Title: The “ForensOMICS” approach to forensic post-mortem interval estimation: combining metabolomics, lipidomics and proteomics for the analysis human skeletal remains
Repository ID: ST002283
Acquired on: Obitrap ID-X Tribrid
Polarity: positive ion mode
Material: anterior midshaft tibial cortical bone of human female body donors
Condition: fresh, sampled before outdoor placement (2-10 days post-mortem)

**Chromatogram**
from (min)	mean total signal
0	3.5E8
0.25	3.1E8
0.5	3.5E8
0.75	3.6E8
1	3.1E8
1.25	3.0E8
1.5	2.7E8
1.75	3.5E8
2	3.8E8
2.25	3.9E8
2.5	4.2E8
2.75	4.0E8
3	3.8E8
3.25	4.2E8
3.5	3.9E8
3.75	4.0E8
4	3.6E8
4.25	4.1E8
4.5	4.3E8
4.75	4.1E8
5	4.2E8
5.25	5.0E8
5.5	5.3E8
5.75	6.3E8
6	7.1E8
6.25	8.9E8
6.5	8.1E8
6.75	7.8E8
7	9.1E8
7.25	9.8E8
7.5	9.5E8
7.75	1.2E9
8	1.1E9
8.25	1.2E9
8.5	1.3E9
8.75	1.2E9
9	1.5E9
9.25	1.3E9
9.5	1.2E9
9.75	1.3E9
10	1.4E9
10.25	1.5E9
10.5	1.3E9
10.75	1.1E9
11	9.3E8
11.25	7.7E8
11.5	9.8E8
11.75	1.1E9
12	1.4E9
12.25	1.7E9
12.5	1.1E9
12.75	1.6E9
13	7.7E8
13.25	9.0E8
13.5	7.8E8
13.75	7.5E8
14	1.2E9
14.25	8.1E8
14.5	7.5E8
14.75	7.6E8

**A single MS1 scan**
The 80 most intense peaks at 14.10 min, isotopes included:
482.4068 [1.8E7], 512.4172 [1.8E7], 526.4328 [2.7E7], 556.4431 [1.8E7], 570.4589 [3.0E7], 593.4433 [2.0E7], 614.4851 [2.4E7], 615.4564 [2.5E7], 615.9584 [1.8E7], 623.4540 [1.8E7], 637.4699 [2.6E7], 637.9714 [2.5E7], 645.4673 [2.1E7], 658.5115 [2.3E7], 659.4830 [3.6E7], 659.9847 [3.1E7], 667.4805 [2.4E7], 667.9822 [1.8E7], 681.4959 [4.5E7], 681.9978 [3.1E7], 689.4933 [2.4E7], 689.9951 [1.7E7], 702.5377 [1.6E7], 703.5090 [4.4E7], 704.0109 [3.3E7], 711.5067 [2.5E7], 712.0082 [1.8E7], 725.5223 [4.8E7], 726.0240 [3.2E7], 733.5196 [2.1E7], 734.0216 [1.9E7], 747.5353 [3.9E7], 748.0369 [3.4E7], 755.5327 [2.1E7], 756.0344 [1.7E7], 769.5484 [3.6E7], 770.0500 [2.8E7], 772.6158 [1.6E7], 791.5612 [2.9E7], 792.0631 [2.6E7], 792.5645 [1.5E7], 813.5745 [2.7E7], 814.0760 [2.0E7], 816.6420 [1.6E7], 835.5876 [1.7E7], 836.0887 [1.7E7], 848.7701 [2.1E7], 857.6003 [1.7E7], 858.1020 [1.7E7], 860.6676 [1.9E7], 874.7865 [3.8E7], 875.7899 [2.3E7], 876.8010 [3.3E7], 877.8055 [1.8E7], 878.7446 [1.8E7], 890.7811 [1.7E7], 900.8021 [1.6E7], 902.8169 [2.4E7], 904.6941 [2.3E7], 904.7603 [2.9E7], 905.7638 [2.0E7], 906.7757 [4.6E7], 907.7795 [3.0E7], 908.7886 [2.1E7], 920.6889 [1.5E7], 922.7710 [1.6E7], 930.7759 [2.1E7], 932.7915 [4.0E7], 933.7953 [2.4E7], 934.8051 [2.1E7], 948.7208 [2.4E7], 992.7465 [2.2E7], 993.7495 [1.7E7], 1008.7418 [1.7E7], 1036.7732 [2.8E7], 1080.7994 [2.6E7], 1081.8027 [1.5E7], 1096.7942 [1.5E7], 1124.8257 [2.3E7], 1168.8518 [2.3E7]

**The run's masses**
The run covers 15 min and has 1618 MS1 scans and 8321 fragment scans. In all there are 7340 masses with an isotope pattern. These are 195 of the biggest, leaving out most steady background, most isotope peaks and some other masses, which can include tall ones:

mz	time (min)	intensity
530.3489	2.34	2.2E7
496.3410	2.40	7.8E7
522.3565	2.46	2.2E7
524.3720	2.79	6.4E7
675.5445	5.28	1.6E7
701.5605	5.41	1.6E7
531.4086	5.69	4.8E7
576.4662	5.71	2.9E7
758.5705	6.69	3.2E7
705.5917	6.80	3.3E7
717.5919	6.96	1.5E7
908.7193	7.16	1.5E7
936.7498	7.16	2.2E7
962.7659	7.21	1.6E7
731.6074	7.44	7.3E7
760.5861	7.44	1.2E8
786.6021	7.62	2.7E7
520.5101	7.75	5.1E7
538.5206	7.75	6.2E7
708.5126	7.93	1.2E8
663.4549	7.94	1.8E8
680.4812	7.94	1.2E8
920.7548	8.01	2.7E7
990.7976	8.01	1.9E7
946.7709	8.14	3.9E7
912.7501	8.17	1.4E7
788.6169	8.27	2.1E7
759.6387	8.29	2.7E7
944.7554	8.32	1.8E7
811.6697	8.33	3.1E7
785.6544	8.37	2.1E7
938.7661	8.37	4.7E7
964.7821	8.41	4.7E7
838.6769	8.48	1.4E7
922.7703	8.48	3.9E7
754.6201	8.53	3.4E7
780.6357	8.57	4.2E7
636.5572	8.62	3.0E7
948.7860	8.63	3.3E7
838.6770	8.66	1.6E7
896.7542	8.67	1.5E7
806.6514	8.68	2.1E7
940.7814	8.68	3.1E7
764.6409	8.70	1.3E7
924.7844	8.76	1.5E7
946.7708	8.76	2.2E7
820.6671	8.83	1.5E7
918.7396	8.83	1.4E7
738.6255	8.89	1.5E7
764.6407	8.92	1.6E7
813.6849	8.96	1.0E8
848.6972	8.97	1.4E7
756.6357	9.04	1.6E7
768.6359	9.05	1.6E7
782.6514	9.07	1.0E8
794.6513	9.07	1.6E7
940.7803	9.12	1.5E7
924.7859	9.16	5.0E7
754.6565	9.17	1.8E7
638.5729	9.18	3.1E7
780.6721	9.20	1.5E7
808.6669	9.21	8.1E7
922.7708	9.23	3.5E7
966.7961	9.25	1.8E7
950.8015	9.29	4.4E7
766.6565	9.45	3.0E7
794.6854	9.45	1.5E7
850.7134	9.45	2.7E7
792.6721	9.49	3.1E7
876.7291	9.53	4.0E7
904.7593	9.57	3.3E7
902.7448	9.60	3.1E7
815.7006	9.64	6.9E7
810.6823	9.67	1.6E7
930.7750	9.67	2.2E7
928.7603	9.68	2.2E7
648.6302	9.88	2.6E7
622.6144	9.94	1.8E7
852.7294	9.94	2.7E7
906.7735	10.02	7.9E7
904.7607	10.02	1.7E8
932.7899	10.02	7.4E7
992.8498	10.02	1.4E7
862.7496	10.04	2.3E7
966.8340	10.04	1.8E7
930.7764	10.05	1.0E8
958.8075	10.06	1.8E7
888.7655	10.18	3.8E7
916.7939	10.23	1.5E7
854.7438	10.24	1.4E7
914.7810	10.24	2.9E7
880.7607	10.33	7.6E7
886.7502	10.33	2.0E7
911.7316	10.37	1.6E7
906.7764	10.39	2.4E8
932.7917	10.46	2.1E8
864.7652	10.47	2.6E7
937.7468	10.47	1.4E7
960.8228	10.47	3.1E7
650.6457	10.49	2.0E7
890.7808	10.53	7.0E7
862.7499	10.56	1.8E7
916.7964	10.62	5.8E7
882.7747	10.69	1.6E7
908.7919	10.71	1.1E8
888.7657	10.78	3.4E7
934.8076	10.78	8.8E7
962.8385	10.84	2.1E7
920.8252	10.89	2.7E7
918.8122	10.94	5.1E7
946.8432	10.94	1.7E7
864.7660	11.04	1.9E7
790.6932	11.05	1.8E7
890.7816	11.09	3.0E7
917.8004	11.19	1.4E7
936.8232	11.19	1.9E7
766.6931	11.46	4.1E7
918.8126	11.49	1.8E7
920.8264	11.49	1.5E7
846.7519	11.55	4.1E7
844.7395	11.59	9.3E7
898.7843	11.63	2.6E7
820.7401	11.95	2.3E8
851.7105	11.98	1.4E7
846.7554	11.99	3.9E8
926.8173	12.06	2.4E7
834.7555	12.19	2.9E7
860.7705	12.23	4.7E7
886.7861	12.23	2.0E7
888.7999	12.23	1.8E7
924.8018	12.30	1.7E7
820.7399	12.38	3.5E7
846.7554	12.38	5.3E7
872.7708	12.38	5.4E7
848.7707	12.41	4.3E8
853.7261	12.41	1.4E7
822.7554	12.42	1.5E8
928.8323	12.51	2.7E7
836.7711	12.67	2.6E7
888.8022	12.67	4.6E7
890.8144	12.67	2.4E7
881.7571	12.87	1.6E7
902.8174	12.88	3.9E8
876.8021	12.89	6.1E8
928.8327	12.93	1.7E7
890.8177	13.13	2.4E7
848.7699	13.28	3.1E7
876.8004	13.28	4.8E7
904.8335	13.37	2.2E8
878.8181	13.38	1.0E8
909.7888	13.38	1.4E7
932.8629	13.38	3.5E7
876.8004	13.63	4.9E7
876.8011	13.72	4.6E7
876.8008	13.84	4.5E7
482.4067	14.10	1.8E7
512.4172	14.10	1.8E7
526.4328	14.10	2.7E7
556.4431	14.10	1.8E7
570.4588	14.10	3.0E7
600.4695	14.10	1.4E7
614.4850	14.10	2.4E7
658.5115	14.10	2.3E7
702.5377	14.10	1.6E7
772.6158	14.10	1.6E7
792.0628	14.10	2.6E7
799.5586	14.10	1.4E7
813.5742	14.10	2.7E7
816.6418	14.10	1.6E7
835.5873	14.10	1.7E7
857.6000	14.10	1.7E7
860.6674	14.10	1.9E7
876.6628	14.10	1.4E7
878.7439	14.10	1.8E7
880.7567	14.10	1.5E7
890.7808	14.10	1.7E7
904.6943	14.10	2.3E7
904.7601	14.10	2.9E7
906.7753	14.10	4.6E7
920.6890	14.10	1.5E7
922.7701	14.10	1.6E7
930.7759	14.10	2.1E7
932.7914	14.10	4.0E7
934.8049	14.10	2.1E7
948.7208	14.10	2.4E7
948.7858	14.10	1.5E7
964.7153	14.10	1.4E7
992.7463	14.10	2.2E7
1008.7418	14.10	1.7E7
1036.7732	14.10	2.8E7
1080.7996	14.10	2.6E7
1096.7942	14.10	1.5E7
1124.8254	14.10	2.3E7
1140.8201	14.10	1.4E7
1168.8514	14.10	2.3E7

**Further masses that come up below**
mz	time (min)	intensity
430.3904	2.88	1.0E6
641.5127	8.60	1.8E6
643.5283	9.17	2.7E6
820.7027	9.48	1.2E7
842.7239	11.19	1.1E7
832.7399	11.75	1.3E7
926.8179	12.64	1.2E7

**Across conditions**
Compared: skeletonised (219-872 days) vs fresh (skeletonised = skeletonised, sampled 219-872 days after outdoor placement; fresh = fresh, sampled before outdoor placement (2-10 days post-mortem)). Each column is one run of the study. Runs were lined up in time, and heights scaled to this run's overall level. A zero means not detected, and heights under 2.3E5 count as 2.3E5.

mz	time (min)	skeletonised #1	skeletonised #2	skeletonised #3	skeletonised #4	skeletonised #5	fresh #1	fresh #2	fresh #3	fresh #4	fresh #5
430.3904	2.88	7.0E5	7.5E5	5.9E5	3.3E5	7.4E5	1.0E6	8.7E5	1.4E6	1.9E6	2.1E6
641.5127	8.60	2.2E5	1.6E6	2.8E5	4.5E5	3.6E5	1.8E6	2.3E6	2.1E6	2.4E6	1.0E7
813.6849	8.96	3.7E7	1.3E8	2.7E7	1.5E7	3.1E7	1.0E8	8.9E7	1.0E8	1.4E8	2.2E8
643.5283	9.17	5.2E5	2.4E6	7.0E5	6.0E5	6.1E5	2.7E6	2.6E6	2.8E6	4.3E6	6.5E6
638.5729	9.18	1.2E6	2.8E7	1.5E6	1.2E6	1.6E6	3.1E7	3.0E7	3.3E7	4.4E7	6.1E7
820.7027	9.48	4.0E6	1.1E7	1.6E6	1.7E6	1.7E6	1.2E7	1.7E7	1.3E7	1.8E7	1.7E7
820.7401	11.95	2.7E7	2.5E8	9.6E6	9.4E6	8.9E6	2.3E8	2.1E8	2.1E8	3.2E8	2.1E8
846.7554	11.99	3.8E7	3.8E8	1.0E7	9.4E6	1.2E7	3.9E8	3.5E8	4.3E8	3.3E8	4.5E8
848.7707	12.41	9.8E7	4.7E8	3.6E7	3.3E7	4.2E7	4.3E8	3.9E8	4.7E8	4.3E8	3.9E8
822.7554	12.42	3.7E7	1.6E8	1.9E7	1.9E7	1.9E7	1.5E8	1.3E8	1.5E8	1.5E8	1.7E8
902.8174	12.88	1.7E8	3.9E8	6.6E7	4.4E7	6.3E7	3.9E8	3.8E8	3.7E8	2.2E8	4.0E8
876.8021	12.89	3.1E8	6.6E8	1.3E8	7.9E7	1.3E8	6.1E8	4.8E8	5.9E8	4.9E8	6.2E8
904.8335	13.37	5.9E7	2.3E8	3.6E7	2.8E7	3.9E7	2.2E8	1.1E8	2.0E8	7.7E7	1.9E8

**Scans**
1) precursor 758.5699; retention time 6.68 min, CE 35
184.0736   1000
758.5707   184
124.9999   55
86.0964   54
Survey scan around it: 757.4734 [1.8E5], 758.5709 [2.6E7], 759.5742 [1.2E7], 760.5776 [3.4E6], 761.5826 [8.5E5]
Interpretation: [M+H]+ of PC 34:2, C42H80NO8P.
Fragment ions: 758.5707 C42H81NO8P+ (precursor); 184.0736 C5H15NO4P+; 124.9999 C2H6O4P+; 86.0964 C5H12N+

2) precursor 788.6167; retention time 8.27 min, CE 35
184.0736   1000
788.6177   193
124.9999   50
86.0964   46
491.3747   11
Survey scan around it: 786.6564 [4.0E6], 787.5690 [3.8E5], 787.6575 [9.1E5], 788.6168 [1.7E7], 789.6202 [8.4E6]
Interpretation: [M+H]+ of PC 36:1, C44H86NO8P.
Fragment ions: 788.6177 C44H87NO8P+ (precursor); 184.0736 C5H15NO4P+; 124.9999 C2H6O4P+; 86.0964 C5H12N+

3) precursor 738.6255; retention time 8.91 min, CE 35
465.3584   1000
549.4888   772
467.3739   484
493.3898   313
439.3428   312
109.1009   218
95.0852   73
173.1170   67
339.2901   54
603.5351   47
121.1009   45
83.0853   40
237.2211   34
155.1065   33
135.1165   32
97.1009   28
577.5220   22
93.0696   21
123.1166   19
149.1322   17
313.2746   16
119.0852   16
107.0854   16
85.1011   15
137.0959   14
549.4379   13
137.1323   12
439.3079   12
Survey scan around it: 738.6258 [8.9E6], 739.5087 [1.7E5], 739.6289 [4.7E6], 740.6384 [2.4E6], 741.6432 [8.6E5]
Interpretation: [M+NH4]+ of C44H80O7; a weak lead is CCCCCC=CCC=CCCCCCCCC(=O)OCC(CO)COC(=O)CCCC(=O)OC(CCCCCCCC)CCCCCCCC or something close to it.
Fragment ions: 603.5351 C39H71O4+; 549.4888 C35H65O4+; 493.3898 C30H53O5+; 467.3739 C28H51O5+; 465.3584 C28H49O5+; 439.3428 C26H47O5+; 339.2901 C21H39O3+; 173.1170 C9H17O3+; 109.1009 C8H13+; 95.0852 C7H11+; 83.0853 C6H11+

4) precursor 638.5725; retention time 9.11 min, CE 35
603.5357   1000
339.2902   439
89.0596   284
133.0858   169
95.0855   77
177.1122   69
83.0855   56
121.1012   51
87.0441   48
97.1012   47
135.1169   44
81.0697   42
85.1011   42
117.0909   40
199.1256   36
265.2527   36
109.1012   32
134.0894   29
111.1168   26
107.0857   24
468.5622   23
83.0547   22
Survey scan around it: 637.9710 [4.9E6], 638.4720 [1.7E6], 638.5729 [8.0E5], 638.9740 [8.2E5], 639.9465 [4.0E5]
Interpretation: Likely formula C39H72O5 ([M+NH4]+, ion C39H76NO5+). Class: Glycerolipids.
Fragment ions: 603.5357 C39H71O4+; 339.2902 C21H39O3+; 97.1012 C7H13+; 95.0855 C7H11+; 87.0441 C4H7O2+; 85.1011 C6H13+; 83.0855 C6H11+; 81.0697 C6H9+

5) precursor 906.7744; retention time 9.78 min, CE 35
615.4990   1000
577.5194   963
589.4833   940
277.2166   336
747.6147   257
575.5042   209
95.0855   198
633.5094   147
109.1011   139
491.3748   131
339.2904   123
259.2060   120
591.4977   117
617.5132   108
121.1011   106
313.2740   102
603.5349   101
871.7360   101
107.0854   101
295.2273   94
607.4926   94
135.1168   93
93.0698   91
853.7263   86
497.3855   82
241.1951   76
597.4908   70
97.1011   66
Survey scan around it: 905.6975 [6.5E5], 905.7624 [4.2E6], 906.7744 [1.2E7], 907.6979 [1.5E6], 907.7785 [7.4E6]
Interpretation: C55H100O8, [M+NH4]+: TG 52:3;O2 or an isomer (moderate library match). Belongs to triacylglycerol.
Fragment ions: 747.6147 C46H83O7+; 617.5132 C39H69O5+; 607.4926 C37H67O6+; 603.5349 C39H71O4+; 589.4833 C37H65O5+; 575.5042 C37H67O4+; 339.2904 C21H39O3+; 313.2740 C19H37O3+; 295.2273 C18H31O3+; 277.2166 C18H29O2+; 259.2060 C18H27O+

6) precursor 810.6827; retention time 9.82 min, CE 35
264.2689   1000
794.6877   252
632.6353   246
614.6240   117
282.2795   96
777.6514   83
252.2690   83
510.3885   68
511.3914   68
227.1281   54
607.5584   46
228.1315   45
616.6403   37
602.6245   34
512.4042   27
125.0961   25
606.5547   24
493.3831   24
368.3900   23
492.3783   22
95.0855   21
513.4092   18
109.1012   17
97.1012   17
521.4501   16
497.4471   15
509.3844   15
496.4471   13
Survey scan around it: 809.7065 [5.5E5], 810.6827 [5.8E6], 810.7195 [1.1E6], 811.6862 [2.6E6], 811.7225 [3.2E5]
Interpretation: Lipid: HexCer 18:1;O2/24:1 (C48H91NO8, [M+H]+).
Fragment ions: 632.6353 C42H82NO2+; 614.6240 C42H80NO+; 282.2795 C18H36NO+; 264.2689 C18H34N+; 252.2690 C17H34N+; 227.1281 C12H19O4+

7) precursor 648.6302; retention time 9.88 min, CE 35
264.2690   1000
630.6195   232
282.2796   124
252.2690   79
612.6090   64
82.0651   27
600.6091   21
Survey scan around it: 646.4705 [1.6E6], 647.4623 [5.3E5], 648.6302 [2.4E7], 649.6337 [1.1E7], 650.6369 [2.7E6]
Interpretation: Fragments are those of a ceramide. Mass fits Cer 18:1;O2/24:1, C42H81NO3, as [M+H]+.
Fragment ions: 630.6195 C42H80NO2+; 612.6090 C42H78NO+; 282.2796 C18H36NO+; 264.2690 C18H34N+; 252.2690 C17H34N+

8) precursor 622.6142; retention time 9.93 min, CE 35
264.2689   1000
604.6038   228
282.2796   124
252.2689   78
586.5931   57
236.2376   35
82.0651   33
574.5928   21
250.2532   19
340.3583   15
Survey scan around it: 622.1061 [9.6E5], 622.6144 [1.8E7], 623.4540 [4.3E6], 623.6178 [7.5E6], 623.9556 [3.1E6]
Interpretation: Lipid: Cer 18:1;O2/22:0 (C40H79NO3, [M+H]+).
Fragment ions: 604.6038 C40H78NO2+; 586.5931 C40H76NO+; 282.2796 C18H36NO+; 264.2689 C18H34N+; 252.2689 C17H34N+

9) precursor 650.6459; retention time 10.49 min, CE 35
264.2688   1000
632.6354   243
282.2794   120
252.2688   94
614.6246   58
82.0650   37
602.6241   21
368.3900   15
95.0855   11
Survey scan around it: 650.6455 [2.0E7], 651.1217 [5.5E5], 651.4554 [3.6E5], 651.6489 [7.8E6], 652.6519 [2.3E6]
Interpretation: Lipid: Cer 18:1;O2/24:0 (C42H83NO3, [M+H]+).
Fragment ions: 632.6354 C42H82NO2+; 614.6246 C42H80NO+; 282.2794 C18H36NO+; 264.2688 C18H34N+; 252.2688 C17H34N+

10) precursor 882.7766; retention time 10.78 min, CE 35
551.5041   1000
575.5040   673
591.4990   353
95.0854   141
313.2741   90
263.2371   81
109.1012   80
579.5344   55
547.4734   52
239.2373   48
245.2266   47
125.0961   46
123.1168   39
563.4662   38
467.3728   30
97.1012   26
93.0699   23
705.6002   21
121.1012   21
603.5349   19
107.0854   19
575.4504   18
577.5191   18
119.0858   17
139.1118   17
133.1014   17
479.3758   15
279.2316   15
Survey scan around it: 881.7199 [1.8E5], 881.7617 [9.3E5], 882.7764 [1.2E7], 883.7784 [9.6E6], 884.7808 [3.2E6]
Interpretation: [M+NH4]+ of C53H100O8. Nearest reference: TG 50:1;O2; the fit is partial. (triacylglycerol).
Fragment ions: 577.5191 C37H69O4+; 551.5041 C35H67O4+; 313.2741 C19H37O3+; 263.2371 C18H31O+; 245.2266 C18H29+; 125.0961 C8H13O+; 123.1168 C9H15+; 119.0858 C9H11+; 109.1012 C8H13+

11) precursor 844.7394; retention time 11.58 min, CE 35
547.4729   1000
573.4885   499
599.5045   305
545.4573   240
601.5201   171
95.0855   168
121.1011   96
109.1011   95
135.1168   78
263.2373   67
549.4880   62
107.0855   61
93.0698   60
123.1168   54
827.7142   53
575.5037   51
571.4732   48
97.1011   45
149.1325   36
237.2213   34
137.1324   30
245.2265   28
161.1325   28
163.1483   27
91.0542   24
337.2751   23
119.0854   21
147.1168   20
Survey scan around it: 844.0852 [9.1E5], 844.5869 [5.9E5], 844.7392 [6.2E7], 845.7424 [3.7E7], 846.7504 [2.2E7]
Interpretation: Level 3: TG 50:4 | C53H94O6 | [M+NH4]+.
Fragment ions: 827.7142 C53H95O6+; 601.5201 C39H69O4+; 599.5045 C39H67O4+; 575.5037 C37H67O4+; 573.4885 C37H65O4+; 571.4732 C37H63O4+; 549.4880 C35H65O4+; 547.4729 C35H63O4+; 545.4573 C35H61O4+; 263.2373 C18H31O+; 123.1168 C9H15+; 109.1011 C8H13+; 107.0855 C8H11+; 97.1011 C7H13+; 95.0855 C7H11+; 93.0698 C7H9+

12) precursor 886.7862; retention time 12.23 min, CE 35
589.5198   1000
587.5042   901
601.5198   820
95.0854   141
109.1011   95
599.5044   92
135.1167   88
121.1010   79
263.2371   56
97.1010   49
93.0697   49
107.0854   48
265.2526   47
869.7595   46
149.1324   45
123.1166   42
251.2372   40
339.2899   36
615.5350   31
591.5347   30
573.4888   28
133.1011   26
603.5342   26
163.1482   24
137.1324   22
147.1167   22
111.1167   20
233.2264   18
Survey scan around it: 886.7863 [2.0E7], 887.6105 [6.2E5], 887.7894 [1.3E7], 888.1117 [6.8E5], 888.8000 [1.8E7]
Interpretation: Lipid: TG 53:4 (C56H100O6, [M+NH4]+).
Fragment ions: 869.7595 C56H101O6+; 601.5198 C39H69O4+; 599.5044 C39H67O4+; 589.5198 C38H69O4+; 587.5042 C38H67O4+; 265.2526 C18H33O+; 263.2371 C18H31O+; 149.1324 C11H17+; 123.1166 C9H15+; 109.1011 C8H13+; 107.0854 C8H11+; 97.1010 C7H13+; 95.0854 C7H11+; 93.0697 C7H9+

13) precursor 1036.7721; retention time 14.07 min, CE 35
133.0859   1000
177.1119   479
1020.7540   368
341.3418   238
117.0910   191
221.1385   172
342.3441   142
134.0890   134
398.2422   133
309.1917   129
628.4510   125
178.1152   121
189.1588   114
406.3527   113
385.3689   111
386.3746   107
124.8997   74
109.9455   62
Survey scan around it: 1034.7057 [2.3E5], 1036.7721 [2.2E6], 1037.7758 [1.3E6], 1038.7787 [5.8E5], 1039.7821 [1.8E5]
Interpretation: [M+NH4]+ of C52H106O18; a weak lead is CCCCCCCCCCCCCCCCCCOCCOCCOCCOCCOCCOCCOCCOCCOCCOCCOCCOCCOCCOCCOCCOCCOCCO or something close to it.
Possible structures for C52H106O18 [M+NH4]+ (probability): CCCCCCCCCCCCCCCCCCOCCOCCOCCOCCOCCOCCOCCOCCOCCOCCOCCOCCOCCOCCOCCOCCOCCO (0.26); something else (0.74)
Fragment ions: 406.3527 C22H48NO5+; 385.3689 C24H49O3+; 341.3418 C22H45O2+; 309.1917 C14H29O7+; 221.1385 C10H21O5+; 177.1119 C8H17O4+; 117.0910 C6H13O2+

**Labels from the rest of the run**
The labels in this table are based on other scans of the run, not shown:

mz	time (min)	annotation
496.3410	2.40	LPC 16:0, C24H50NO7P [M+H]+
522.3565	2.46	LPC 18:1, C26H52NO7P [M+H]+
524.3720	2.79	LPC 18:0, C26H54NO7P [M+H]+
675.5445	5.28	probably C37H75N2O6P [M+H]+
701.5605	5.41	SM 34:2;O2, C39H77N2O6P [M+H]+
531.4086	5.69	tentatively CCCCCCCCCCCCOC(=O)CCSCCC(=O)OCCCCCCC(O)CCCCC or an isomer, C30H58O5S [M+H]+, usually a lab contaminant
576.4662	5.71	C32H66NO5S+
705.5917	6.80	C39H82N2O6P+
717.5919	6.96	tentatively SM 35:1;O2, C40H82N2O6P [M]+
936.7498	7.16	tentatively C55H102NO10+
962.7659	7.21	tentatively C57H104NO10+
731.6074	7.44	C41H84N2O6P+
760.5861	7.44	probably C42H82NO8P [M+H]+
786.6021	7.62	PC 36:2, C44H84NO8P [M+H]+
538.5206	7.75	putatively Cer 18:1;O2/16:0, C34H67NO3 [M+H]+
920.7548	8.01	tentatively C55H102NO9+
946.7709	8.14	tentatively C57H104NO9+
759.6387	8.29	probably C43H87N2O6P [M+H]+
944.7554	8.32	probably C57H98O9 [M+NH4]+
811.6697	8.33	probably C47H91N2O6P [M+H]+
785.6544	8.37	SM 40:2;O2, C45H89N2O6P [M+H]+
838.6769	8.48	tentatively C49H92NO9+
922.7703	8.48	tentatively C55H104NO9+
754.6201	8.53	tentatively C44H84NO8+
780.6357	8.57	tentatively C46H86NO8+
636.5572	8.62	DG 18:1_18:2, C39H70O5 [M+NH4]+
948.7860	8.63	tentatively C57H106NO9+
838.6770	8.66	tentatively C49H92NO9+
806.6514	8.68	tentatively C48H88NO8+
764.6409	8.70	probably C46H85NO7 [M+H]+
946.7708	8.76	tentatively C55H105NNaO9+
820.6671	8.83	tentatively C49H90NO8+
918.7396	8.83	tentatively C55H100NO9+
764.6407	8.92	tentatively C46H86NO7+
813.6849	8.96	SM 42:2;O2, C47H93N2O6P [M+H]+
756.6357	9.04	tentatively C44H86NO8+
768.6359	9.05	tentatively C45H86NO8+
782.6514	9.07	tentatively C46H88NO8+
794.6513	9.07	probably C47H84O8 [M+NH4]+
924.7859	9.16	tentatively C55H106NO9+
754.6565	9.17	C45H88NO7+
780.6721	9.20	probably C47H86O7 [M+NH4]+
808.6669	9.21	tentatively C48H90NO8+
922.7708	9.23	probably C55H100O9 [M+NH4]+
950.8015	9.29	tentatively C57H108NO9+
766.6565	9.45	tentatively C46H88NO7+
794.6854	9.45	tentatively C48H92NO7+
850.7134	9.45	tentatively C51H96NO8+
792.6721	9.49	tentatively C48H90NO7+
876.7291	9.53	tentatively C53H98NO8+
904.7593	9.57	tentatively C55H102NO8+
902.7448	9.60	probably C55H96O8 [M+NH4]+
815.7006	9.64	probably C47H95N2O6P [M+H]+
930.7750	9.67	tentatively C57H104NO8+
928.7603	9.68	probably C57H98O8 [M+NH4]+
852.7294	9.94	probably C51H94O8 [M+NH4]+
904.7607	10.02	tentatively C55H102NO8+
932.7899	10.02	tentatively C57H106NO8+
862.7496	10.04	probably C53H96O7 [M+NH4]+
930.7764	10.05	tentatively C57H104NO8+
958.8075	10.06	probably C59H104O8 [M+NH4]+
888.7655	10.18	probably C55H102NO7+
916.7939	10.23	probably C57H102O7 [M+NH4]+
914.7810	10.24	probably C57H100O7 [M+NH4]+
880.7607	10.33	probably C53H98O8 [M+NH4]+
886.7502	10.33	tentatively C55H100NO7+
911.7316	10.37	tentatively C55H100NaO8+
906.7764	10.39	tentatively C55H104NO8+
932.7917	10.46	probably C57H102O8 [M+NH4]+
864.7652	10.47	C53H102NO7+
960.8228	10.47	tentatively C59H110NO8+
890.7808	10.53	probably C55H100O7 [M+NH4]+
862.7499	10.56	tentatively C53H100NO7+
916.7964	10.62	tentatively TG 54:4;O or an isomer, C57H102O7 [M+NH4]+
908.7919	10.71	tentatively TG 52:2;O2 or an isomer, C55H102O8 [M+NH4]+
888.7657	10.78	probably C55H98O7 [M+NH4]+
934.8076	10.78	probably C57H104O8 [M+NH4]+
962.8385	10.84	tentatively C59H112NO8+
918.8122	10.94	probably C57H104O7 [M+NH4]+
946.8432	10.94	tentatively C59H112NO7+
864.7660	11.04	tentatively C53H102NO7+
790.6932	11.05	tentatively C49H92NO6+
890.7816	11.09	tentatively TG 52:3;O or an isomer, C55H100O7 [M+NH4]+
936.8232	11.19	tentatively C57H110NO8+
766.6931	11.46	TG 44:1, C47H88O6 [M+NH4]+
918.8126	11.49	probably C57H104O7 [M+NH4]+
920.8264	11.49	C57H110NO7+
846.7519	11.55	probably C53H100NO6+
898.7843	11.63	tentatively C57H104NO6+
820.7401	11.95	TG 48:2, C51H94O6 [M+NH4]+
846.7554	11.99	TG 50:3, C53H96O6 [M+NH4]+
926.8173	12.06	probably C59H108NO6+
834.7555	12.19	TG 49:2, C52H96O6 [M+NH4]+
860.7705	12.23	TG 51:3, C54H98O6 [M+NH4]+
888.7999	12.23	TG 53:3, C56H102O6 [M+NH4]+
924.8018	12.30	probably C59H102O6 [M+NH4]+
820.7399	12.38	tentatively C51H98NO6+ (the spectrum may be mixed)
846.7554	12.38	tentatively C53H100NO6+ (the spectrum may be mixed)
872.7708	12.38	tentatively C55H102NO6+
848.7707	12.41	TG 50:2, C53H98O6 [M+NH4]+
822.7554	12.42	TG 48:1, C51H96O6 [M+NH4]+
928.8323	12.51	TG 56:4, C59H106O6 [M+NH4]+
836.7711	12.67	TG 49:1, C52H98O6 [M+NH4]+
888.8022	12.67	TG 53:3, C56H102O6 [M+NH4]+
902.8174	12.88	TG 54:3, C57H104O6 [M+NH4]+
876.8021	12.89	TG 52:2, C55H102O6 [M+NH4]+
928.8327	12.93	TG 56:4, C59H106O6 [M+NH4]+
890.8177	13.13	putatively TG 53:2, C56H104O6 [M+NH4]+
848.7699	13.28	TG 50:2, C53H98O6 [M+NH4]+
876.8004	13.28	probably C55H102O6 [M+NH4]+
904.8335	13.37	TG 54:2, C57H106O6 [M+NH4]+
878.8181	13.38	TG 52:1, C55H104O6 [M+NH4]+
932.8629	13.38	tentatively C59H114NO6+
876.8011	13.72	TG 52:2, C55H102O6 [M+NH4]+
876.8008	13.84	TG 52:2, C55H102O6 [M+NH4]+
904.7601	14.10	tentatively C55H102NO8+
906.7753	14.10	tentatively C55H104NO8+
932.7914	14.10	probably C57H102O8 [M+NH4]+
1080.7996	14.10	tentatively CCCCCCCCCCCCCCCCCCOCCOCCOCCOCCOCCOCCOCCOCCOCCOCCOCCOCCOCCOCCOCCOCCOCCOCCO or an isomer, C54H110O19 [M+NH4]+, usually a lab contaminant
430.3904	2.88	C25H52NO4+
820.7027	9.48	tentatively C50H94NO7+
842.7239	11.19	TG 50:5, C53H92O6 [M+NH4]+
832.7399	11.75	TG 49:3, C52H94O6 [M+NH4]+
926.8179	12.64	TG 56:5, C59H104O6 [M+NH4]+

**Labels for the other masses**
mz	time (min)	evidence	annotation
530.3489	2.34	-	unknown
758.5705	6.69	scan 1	PC 34:2, C42H80NO8P [M+H]+
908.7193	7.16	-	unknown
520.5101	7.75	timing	probably [M+H-H2O]+ of the molecule that gives 538.5206 (putatively Cer 18:1;O2/16:0)
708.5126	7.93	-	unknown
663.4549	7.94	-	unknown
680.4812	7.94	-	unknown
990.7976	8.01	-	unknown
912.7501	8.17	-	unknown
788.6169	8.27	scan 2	PC 36:1, C44H86NO8P [M+H]+
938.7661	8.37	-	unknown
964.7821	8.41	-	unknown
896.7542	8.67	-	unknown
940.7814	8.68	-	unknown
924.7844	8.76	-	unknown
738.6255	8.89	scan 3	tentatively CCCCCC=CCC=CCCCCCCCC(=O)OCC(CO)COC(=O)CCCC(=O)OC(CCCCCCCC)CCCCCCCC or an isomer, C44H80O7 [M+NH4]+
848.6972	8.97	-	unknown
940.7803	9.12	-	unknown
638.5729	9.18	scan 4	probably C39H72O5 [M+NH4]+
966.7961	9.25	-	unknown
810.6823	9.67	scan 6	HexCer 18:1;O2/24:1, C48H91NO8 [M+H]+
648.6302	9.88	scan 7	Cer 18:1;O2/24:1, C42H81NO3 [M+H]+
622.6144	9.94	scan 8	Cer 18:1;O2/22:0, C40H79NO3 [M+H]+
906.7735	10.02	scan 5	tentatively TG 52:3;O2 or an isomer, C55H100O8 [M+NH4]+
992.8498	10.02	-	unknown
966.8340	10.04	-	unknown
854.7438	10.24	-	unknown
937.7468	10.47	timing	probably [M+Na]+ of the molecule that gives 932.7917 (C57H102O8)
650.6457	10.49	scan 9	Cer 18:1;O2/24:0, C42H83NO3 [M+H]+
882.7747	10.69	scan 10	tentatively TG 50:1;O2 or an isomer, C53H100O8 [M+NH4]+
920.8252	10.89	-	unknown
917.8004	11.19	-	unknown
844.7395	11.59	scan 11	TG 50:4, C53H94O6 [M+NH4]+
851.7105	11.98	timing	probably [M+Na]+ of the molecule that gives 846.7554 (TG 50:3)
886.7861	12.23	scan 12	TG 53:4, C56H100O6 [M+NH4]+
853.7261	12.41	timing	probably [M+Na]+ of the molecule that gives 848.7707 (TG 50:2)
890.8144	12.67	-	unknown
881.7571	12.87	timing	probably [M+Na]+ of the molecule that gives 876.8021 (TG 52:2)
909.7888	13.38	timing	probably [M+Na]+ of the molecule that gives 904.8335 (TG 54:2)
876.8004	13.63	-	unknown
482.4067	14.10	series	likely a PEG-type polymer or detergent, one of a series with steps of C2H4O
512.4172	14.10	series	likely a PEG-type polymer or detergent, one of a series with steps of C2H4O
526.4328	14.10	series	likely a PEG-type polymer or detergent, one of a series with steps of C2H4O
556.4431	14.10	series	likely a PEG-type polymer or detergent, one of a series with steps of C2H4O
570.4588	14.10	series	likely a PEG-type polymer or detergent, one of a series with steps of C2H4O
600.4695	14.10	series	likely a PEG-type polymer or detergent, one of a series with steps of C2H4O
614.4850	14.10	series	likely a PEG-type polymer or detergent, one of a series with steps of C2H4O
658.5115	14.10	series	likely a PEG-type polymer or detergent, one of a series with steps of C2H4O
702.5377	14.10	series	likely a PEG-type polymer or detergent, one of a series with steps of C2H4O
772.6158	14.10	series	likely a PEG-type polymer or detergent, one of a series with steps of C2H4O
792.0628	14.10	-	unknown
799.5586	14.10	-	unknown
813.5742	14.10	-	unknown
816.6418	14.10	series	likely a PEG-type polymer or detergent, one of a series with steps of C2H4O
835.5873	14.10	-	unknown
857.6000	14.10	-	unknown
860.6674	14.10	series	likely a PEG-type polymer or detergent, one of a series with steps of C2H4O
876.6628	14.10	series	likely a PEG-type polymer or detergent, one of a series with steps of C2H4O
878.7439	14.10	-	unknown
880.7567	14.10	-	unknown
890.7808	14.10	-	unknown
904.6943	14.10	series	likely a PEG-type polymer or detergent, one of a series with steps of C2H4O
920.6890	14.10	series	likely a PEG-type polymer or detergent, one of a series with steps of C2H4O
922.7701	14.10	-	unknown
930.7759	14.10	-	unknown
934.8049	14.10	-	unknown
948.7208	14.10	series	likely a PEG-type polymer or detergent, one of a series with steps of C2H4O
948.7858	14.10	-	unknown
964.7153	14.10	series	likely a PEG-type polymer or detergent, one of a series with steps of C2H4O
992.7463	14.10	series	likely a PEG-type polymer or detergent, one of a series with steps of C2H4O
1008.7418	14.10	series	likely a PEG-type polymer or detergent, one of a series with steps of C2H4O
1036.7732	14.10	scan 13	tentatively CCCCCCCCCCCCCCCCCCOCCOCCOCCOCCOCCOCCOCCOCCOCCOCCOCCOCCOCCOCCOCCOCCOCCO or an isomer, C52H106O18 [M+NH4]+, usually a lab contaminant
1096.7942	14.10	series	likely a PEG-type polymer or detergent, one of a series with steps of C2H4O
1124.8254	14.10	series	likely a PEG-type polymer or detergent, one of a series with steps of C2H4O
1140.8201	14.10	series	likely a PEG-type polymer or detergent, one of a series with steps of C2H4O
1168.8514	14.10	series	likely a PEG-type polymer or detergent, one of a series with steps of C2H4O
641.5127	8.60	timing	probably [M+Na]+ of the molecule that gives 636.5572 (DG 18:1_18:2)
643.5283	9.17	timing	probably [M+Na]+ of the molecule that gives 638.5729 (C39H72O5)

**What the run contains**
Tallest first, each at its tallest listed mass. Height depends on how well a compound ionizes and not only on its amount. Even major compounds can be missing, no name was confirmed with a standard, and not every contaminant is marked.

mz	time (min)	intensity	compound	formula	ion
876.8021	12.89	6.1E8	TG 52:2	C55H102O6	[M+NH4]+
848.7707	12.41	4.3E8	TG 50:2	C53H98O6	[M+NH4]+
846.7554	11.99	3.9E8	TG 50:3	C53H96O6	[M+NH4]+
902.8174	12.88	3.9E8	TG 54:3	C57H104O6	[M+NH4]+
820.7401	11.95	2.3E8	TG 48:2	C51H94O6	[M+NH4]+
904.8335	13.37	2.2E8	TG 54:2	C57H106O6	[M+NH4]+
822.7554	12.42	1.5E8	TG 48:1	C51H96O6	[M+NH4]+
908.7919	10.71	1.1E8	tentatively TG 52:2;O2 or an isomer	C55H102O8	[M+NH4]+
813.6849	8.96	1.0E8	SM 42:2;O2	C47H93N2O6P	[M+H]+
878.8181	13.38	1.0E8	TG 52:1	C55H104O6	[M+NH4]+
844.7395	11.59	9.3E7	TG 50:4	C53H94O6	[M+NH4]+
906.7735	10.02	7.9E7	tentatively TG 52:3;O2 or an isomer	C55H100O8	[M+NH4]+
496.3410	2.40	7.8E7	LPC 16:0	C24H50NO7P	[M+H]+
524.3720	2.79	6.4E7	LPC 18:0	C26H54NO7P	[M+H]+
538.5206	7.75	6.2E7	putatively Cer 18:1;O2/16:0	C34H67NO3	[M+H]+
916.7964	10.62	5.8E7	tentatively TG 54:4;O or an isomer	C57H102O7	[M+NH4]+
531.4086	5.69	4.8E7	tentatively CCCCCCCCCCCCOC(=O)CCSCCC(=O)OCCCCCCC(O)CCCCC or an isomer, usually a lab contaminant	C30H58O5S	[M+H]+
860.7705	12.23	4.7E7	TG 51:3	C54H98O6	[M+NH4]+
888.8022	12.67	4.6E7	TG 53:3	C56H102O6	[M+NH4]+
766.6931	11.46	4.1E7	TG 44:1	C47H88O6	[M+NH4]+
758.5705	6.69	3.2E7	PC 34:2	C42H80NO8P	[M+H]+
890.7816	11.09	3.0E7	tentatively TG 52:3;O or an isomer	C55H100O7	[M+NH4]+
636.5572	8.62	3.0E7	DG 18:1_18:2	C39H70O5	[M+NH4]+
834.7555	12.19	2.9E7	TG 49:2	C52H96O6	[M+NH4]+
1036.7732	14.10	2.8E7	tentatively CCCCCCCCCCCCCCCCCCOCCOCCOCCOCCOCCOCCOCCOCCOCCOCCOCCOCCOCCOCCOCCOCCOCCO or an isomer, usually a lab contaminant	C52H106O18	[M+NH4]+
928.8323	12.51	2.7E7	TG 56:4	C59H106O6	[M+NH4]+
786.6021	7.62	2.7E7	PC 36:2	C44H84NO8P	[M+H]+
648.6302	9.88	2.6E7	Cer 18:1;O2/24:1	C42H81NO3	[M+H]+
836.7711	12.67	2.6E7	TG 49:1	C52H98O6	[M+NH4]+
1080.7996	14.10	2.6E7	tentatively CCCCCCCCCCCCCCCCCCOCCOCCOCCOCCOCCOCCOCCOCCOCCOCCOCCOCCOCCOCCOCCOCCOCCOCCO or an isomer, usually a lab contaminant	C54H110O19	[M+NH4]+
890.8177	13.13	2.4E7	putatively TG 53:2	C56H104O6	[M+NH4]+
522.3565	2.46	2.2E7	LPC 18:1	C26H52NO7P	[M+H]+
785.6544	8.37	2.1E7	SM 40:2;O2	C45H89N2O6P	[M+H]+
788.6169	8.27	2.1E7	PC 36:1	C44H86NO8P	[M+H]+
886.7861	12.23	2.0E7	TG 53:4	C56H100O6	[M+NH4]+
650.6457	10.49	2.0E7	Cer 18:1;O2/24:0	C42H83NO3	[M+H]+
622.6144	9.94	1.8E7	Cer 18:1;O2/22:0	C40H79NO3	[M+H]+
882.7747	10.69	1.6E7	tentatively TG 50:1;O2 or an isomer	C53H100O8	[M+NH4]+
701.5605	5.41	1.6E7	SM 34:2;O2	C39H77N2O6P	[M+H]+
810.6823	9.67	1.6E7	HexCer 18:1;O2/24:1	C48H91NO8	[M+H]+
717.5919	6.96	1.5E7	tentatively SM 35:1;O2	C40H82N2O6P	[M]+
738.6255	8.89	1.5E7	tentatively CCCCCC=CCC=CCCCCCCCC(=O)OCC(CO)COC(=O)CCCC(=O)OC(CCCCCCCC)CCCCCCCC or an isomer	C44H80O7	[M+NH4]+
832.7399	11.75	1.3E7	TG 49:3	C52H94O6	[M+NH4]+
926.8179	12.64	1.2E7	TG 56:5	C59H104O6	[M+NH4]+
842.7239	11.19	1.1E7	TG 50:5	C53H92O6	[M+NH4]+

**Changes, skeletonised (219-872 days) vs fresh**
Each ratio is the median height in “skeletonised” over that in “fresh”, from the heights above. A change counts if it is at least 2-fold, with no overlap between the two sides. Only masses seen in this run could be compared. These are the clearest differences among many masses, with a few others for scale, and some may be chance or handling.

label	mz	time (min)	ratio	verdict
C25H52NO4+	430.3904	2.88	0.5	down in skeletonised
SM 42:2;O2, C47H93N2O6P [M+H]+	813.6849	8.96	0.31	no clear difference
TG 52:2, C55H102O6 [M+NH4]+	876.8021	12.89	0.22	no clear difference
probably [M+Na]+ of the molecule that gives 638.5729 (C39H72O5)	643.5283	9.17	0.22	down in skeletonised
TG 54:2, C57H106O6 [M+NH4]+	904.8335	13.37	0.21	no clear difference
TG 54:3, C57H104O6 [M+NH4]+	902.8174	12.88	0.17	no clear difference
probably [M+Na]+ of the molecule that gives 636.5572 (DG 18:1_18:2)	641.5127	8.60	0.16	down in skeletonised
TG 48:1, C51H96O6 [M+NH4]+	822.7554	12.42	0.13	no clear difference
tentatively C50H94NO7+	820.7027	9.48	0.1	down in skeletonised
TG 50:2, C53H98O6 [M+NH4]+	848.7707	12.41	0.098	no clear difference
TG 48:2, C51H94O6 [M+NH4]+	820.7401	11.95	0.046	no clear difference
probably C39H72O5 [M+NH4]+	638.5729	9.18	0.045	down in skeletonised
TG 50:3, C53H96O6 [M+NH4]+	846.7554	11.99	0.031	no clear difference

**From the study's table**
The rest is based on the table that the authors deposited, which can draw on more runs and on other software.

# Lipids in fresh human tibial cortical bone, positive-mode LC-MS [1-316 of 632]

Bone was drilled from the anterior midshaft tibia of female body donors a few days after death, while the bodies were held at 4 °C and before any outdoor decomposition. Lipids were recovered from the bone powder by chloroform–methanol extraction. They were analysed by reversed-phase LC-MS in positive ion mode and annotated from fragmentation spectra against an in-silico lipid library.

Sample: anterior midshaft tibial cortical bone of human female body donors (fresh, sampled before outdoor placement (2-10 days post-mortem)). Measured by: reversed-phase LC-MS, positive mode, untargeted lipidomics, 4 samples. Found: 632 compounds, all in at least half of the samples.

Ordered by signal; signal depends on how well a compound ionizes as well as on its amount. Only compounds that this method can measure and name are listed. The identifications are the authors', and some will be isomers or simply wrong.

1. TG 16:0_18:1_18:2
2. TG 16:0_18:1_18:1
3. TG 16:0_16:1_18:1
4. TG 16:1_18:1_18:2
5. TG 16:0_16:0_20:4
6. TG 18:1_18:1_18:1
7. TG 18:1_18:1_18:2
8. TG 16:1_16:1_18:1
9. TG 16:0_16:1_18:2
10. TG 18:1_18:2_18:2
11. TG 16:0_18:1_20:4
12. TG 16:0_16:1_16:1
13. TG 18:0_18:1_18:1
14. SM 18:1;O2/24:1
15. TG 16:0_16:0_18:1
16. TG 14:0_16:0_18:1
17. LPC 16:0
18. TG 17:0_17:0_18:1
19. TG 16:0_18:1_22:5
20. TG 16:1_16:1_16:1
21. TG 16:0_18:1_20:1
22. SM 18:1;O2/24:0
23. SM 18:1;O2/22:0
24. TG 18:0_16:1_18:2
25. TG 18:1_18:1_22:5
26. TG 16:1_16:1_18:2
27. TG 18:0_18:2_18:2
28. TG 14:0_16:0_16:1
29. TG 18:1_18:2_18:3
30. TG 16:0_18:0_18:1
31. LPC 18:0
32. TG 18:0_16:1_16:1
33. PC 16:0_18:1
34. TG 16:1_12:0_18:1
35. Cer 18:1;O2/16:0
36. TG 16:0_18:1_22:6
37. TG 16:1_18:2_18:2
38. TG 16:0_17:1_18:1
39. TG 20:0_18:1_18:2
40. HexCer 18:1;O2/22:1
41. HexCer 18:0;O3/22:1
42. TG 15:0_18:1_18:2
43. TG 18:1_12:2_18:1
44. TG 18:1_10:1_18:2
45. TG 17:1_18:1_18:1
46. PC 16:0_16:0
47. LPC 18:1
48. TG 16:1_14:0_18:1
49. DG 18:1_18:1
50. TG 16:0_16:0_22:2
51. TG 18:0_18:2_22:4
52. DG 18:1_18:2
53. Cer 18:1;O2/24:1
54. TG 15:0_16:0_18:2
55. Cer 18:0;O3/24:1
56. TG 12:0_14:0_18:1
57. TG 18:1_18:1_20:0
58. Cer 18:0;O3/24:0
59. Cer 18:1;O2/24:0
60. TG 18:1_18:1_18:3
61. TG 16:0_16:0_20:2
62. TG 16:0_16:0_22:5
63. TG 17:0_18:1_18:1
64. TG 15:0_16:0_18:1
65. TG 18:1_18:2_20:4
66. TG 18:1_18:2_20:3
67. TG 18:1_11:1_18:1
68. TG 18:1_18:2_20:2
69. TG 17:1_18:1_18:2
70. PC 20:1_14:1
71. Cer 18:0;O3/22:0
72. Cer 18:1;O2/22:0
73. SM 18:1;O2/23:0
74. SM 18:1;O2/18:3 or SM 18:1;O2/16:0
75. TG 12:0_16:1_16:1
76. TG 18:1_18:2_22:3
77. SM 18:1;O2/14:0
78. TG 20:0_18:1_22:6
79. TG 16:1_14:1_18:2
80. TG 16:0_12:0_18:1
81. TG 16:0_18:1_18:3
82. TG 14:1_16:1_16:1
83. TG 18:1_18:1_22:2
84. TG 12:1_16:0_18:1
85. TG 18:1_18:1_22:3
86. TG 18:1_18:2_20:1
87. HexCer 18:1;O2/24:1
88. PC 19:1_17:0
89. DG 16:1_18:1
90. DG 16:0_18:1
91. SM 16:1;O2/24:1
92. TG 15:0_16:1_18:2
93. TG O-18:1_18:2_20:4
94. TG 16:0_17:0_18:1
95. SM 18:0;O2/15:1
96. TG 15:0_16:0_16:1
97. TG 16:0_16:0_22:6
98. TG 18:2_10:1_18:2
99. TG 18:1_18:1_22:1
100. TG 20:0_18:1_18:1
101. TG 14:0_14:0_16:0
102. TG 16:1_18:1_18:3
103. TG 16:0_8:0_18:1
104. Cer 18:0;O3/24:2
105. TG 16:1_18:1_20:4
106. TG 16:0_14:0_20:2
107. TG 16:0_18:2_20:5
108. TG 16:0_18:2_18:3
109. SM 18:1;O2/23:1
110. TG 18:0_18:0_18:1
111. TG 16:0_14:1_16:1
112. TG 18:0_18:1_20:4
113. LPC O-16:0
114. TG 16:1_17:1_18:2
115. Cer 18:1;O2/18:0
116. LPC O-18:1
117. Cer 18:0;O3/23:0
118. Cer 18:1;O2/23:0
119. TG 12:0_18:1_18:2
120. TG 18:2_14:1_18:2
121. TG 16:0_14:0_20:4
122. HexCer 18:1;O2/22:0
123. LPC 18:3
124. HexCer 18:0;O3/24:1
125. TG 14:0_16:0_16:0
126. PC 17:1_19:1
127. TG 16:0_18:3_18:3
128. TG 15:0_16:1_16:1
129. TG 18:4_16:0_16:1
130. TG 19:1_18:1_18:1
131. SM 18:1;O2/24:3
132. TG 19:0_18:1_18:1
133. TG 18:1_18:1_22:4
134. TG 17:0_18:0_18:1
135. TG 19:0_18:1_18:3
136. TG 16:0_18:3_20:3
137. TG 18:1_18:3_22:2
138. TG 14:0_18:1_18:3
139. TG 12:0_14:0_16:0
140. TG 18:1_18:2_20:5
141. PC 28:0_6:0
142. TG 18:1_12:0_20:5
143. HexCer 18:1;O2/25:1
144. TG 16:0_18:1_22:2
145. TG 18:0_18:1_18:3
146. HexCer 18:1;O2/24:2
147. DG 18:2_18:2
148. TG 15:0_18:1_20:4
149. TG 20:1_6:0_12:2
150. TG 14:0_18:2_20:5
151. TG 16:1_18:2_18:3
152. TG 16:1_12:0_12:0
153. TG 16:1_12:0_14:1
154. Cer 18:1;O3/16:0
155. TG 19:1_18:1_18:2
156. TG 16:1_18:2_20:5
157. SM 17:1;O2/21:2
158. Cer 18:2;O2/22:0
159. TG 18:1_18:2_22:4
160. DG 16:1_18:2
161. LPC O-16:1
162. Cer 18:1;O/22:0
163. Cer 18:0;O2/16:0
164. PC O-14:0_20:1
165. TG 16:0_12:0_20:5
166. Cer 18:1;O2/20:0
167. TG 8:0_18:1_18:2
168. TG 6:0_14:1_18:1
169. TG 9:0_9:0_18:1
170. TG 10:0_10:0_18:1
171. Cer 18:1;O/24:1
172. TG 18:0_16:0_18:3
173. Cer 16:1;O2/16:0
174. TG 15:0_18:1_20:5
175. TG 16:0_14:0_16:1 or TG 18:1_12:0_18:3
176. TG 18:2_18:2_18:3
177. TG 18:1_17:1_20:4
178. CE 18:3
179. TG 18:1_18:1_20:2
180. Cer 18:0;O/24:1
181. TG 8:0_10:1_18:1
182. TG 16:0_18:2_22:6
183. TG 18:0_18:0_20:4
184. TG 16:0_16:1_18:3
185. TG 17:1_18:2_18:2
186. Cer 17:1;O2/16:0
187. TG 20:5_18:2_18:2
188. Cer 17:0;O3/16:0
189. TG 6:0_12:1_18:1
190. TG 14:0_15:0_16:1
191. LPC 18:2
192. LPC O-18:0
193. TG 18:4_18:1_18:1
194. HexCer 16:1;O2/23:0
195. TG 16:1_18:1_20:2
196. DG 18:0_18:1
197. SM 18:1;O2/20:3
198. SM 18:1;O2/18:0
199. TG 18:0_18:1_20:0
200. TG 20:1_18:1_18:1
201. TG 17:0_18:1_20:4
202. TG 18:1_14:0_20:5
203. LPC 20:3
204. TG 16:0_16:0_16:0
205. TG 18:1_14:1_18:1
206. PC 18:1_20:3
207. TG 15:0_16:0_20:5
208. TG 16:0_16:0_18:3
209. HexCer 18:1;O2/20:0
210. TG O-18:1_16:0_18:1
211. TG 18:1_12:0_14:0
212. TG 16:1_12:1_18:2
213. TG 16:0_9:0_9:0
214. SM 18:1;O2/22:2
215. TG 12:0_14:0_14:0
216. Cer 18:1;O3/22:0
217. HexCer 18:1;O2/24:0
218. TG 18:2_18:2_18:2
219. Cer 18:1;O2/17:0
220. Cer 18:0;O3/17:0
221. TG 20:1_6:0_12:1
222. LPC 17:0
223. TG 18:1_18:2_22:5
224. SM 18:1;O2/24:2
225. DG 18:1_18:3
226. TG 16:0_18:3_20:2
227. Cer 17:1;O/24:1
228. TG 16:0_16:0_18:0
229. TG 18:1_20:4_20:4
230. TG 20:1_18:1_20:4
231. PC O-16:1_16:0
232. DG 16:0_16:1
233. TG O-16:0_16:1_18:1
234. Hex2Cer 18:1;O2/24:0
235. Cer 18:1;O3/23:0
236. PC 22:3_14:1
237. TG O-16:0_16:0_18:1
238. Cer 18:2;O2/23:0
239. TG O-18:1_16:1_18:1
240. TG 18:1_17:1_18:2
241. TG 17:0_18:2_20:5
242. TG 16:1_18:1_20:5
243. TG 18:1_18:1_21:1
244. LPC 16:1
245. TG 16:1_14:1_17:1
246. TG 16:1_12:0_17:1
247. Cer 18:1;O2/18:1
248. TG 18:1_18:1_20:4
249. TG 15:0_18:1_18:3
250. PC O-18:3_16:0
251. DG 18:0_20:4
252. TG 6:0_12:2_18:1
253. SM 18:0;O2/18:3
254. Hex2Cer 18:1;O2/24:1
255. TG 18:4_18:1_22:5
256. TG 18:1_18:1_22:6
257. PC O-20:4_16:0
258. DG 18:1_20:4
259. TG 12:0_18:2_20:5
260. TG 18:2_20:4_20:4
261. Hex2Cer 18:1;O2/16:0
262. TG 6:0_12:0_18:3
263. LPC 20:1
264. DG 16:1_16:1
265. HexCer 17:0;O3/25:0;O
266. TG O-18:1_16:1_18:2
267. TG 16:0_18:2_18:2
268. TG 16:0_16:1_22:6
269. TG 15:0_16:0_16:0
270. TG 12:0_18:2_18:3
271. TG 18:0_18:1_22:4
272. Cer 19:1;O2/20:0
273. DG 16:1_18:3
274. TG O-18:1_14:0_16:0
275. HexCer 18:1;O2/26:1
276. TG 15:0_16:1_20:5
277. SM 18:2;O2/24:3
278. HexCer 18:1;O2/23:0
279. TG 18:1_18:1_21:0
280. TG 16:0_18:3_19:0
281. TG 18:1_18:2_22:6
282. PC O-20:4_18:1
283. DG 16:0_18:3
284. TG 15:0_18:2_20:5
285. TG 14:0_16:0_18:3
286. TG 16:1_9:0_9:0
287. TG 16:0_17:0_20:4
288. TG 18:4_16:1_18:1
289. Hex2Cer 18:1;O2/22:0
290. TG O-18:1_18:1_18:1
291. TG 6:0_10:0_18:1
292. Cer 18:1;O/20:0
293. PC O-20:2_16:0
294. TG 16:0_18:3_22:4
295. TG 13:0_18:2_18:2
296. TG 16:0_8:0_10:0
297. TG O-16:1_18:1_18:1
298. TG 6:0_6:0_18:3
299. TG 19:1_18:2_18:2
300. TG O-12:1_6:0_18:2
301. TG 15:0_12:0_16:1
302. HexCer 19:2;O2/24:0;O
303. TG 16:0_11:1_14:0
304. TG 8:0_12:2_18:2
305. TG 18:1_18:2_22:1
306. Cer 18:1;O2/25:0
307. HexCer 18:1;O2/26:0
308. TG 15:0_10:1_18:1
309. TG 16:0_18:1_19:0
310. Cer 18:2;O2/20:0 or Cer 18:0;O3/20:1
311. TG 6:0_14:0_18:3
312. TG 16:0_6:0_12:2
313. TG 4:0_14:2_18:3
314. Cer 18:1;O/23:0
315. TG 16:1_16:1_18:3
316. DG 18:1_20:2

Triacylglycerols carrying palmitic, oleic and linoleic chains lead the list, such as TG 16:0_18:1_18:2 and TG 16:0_18:1_18:1. This probably reflects marrow fat carried along with the cortical bone sample. Very-long-chain sphingomyelins such as SM 18:1;O2/24:1 are the most prominent membrane lipids.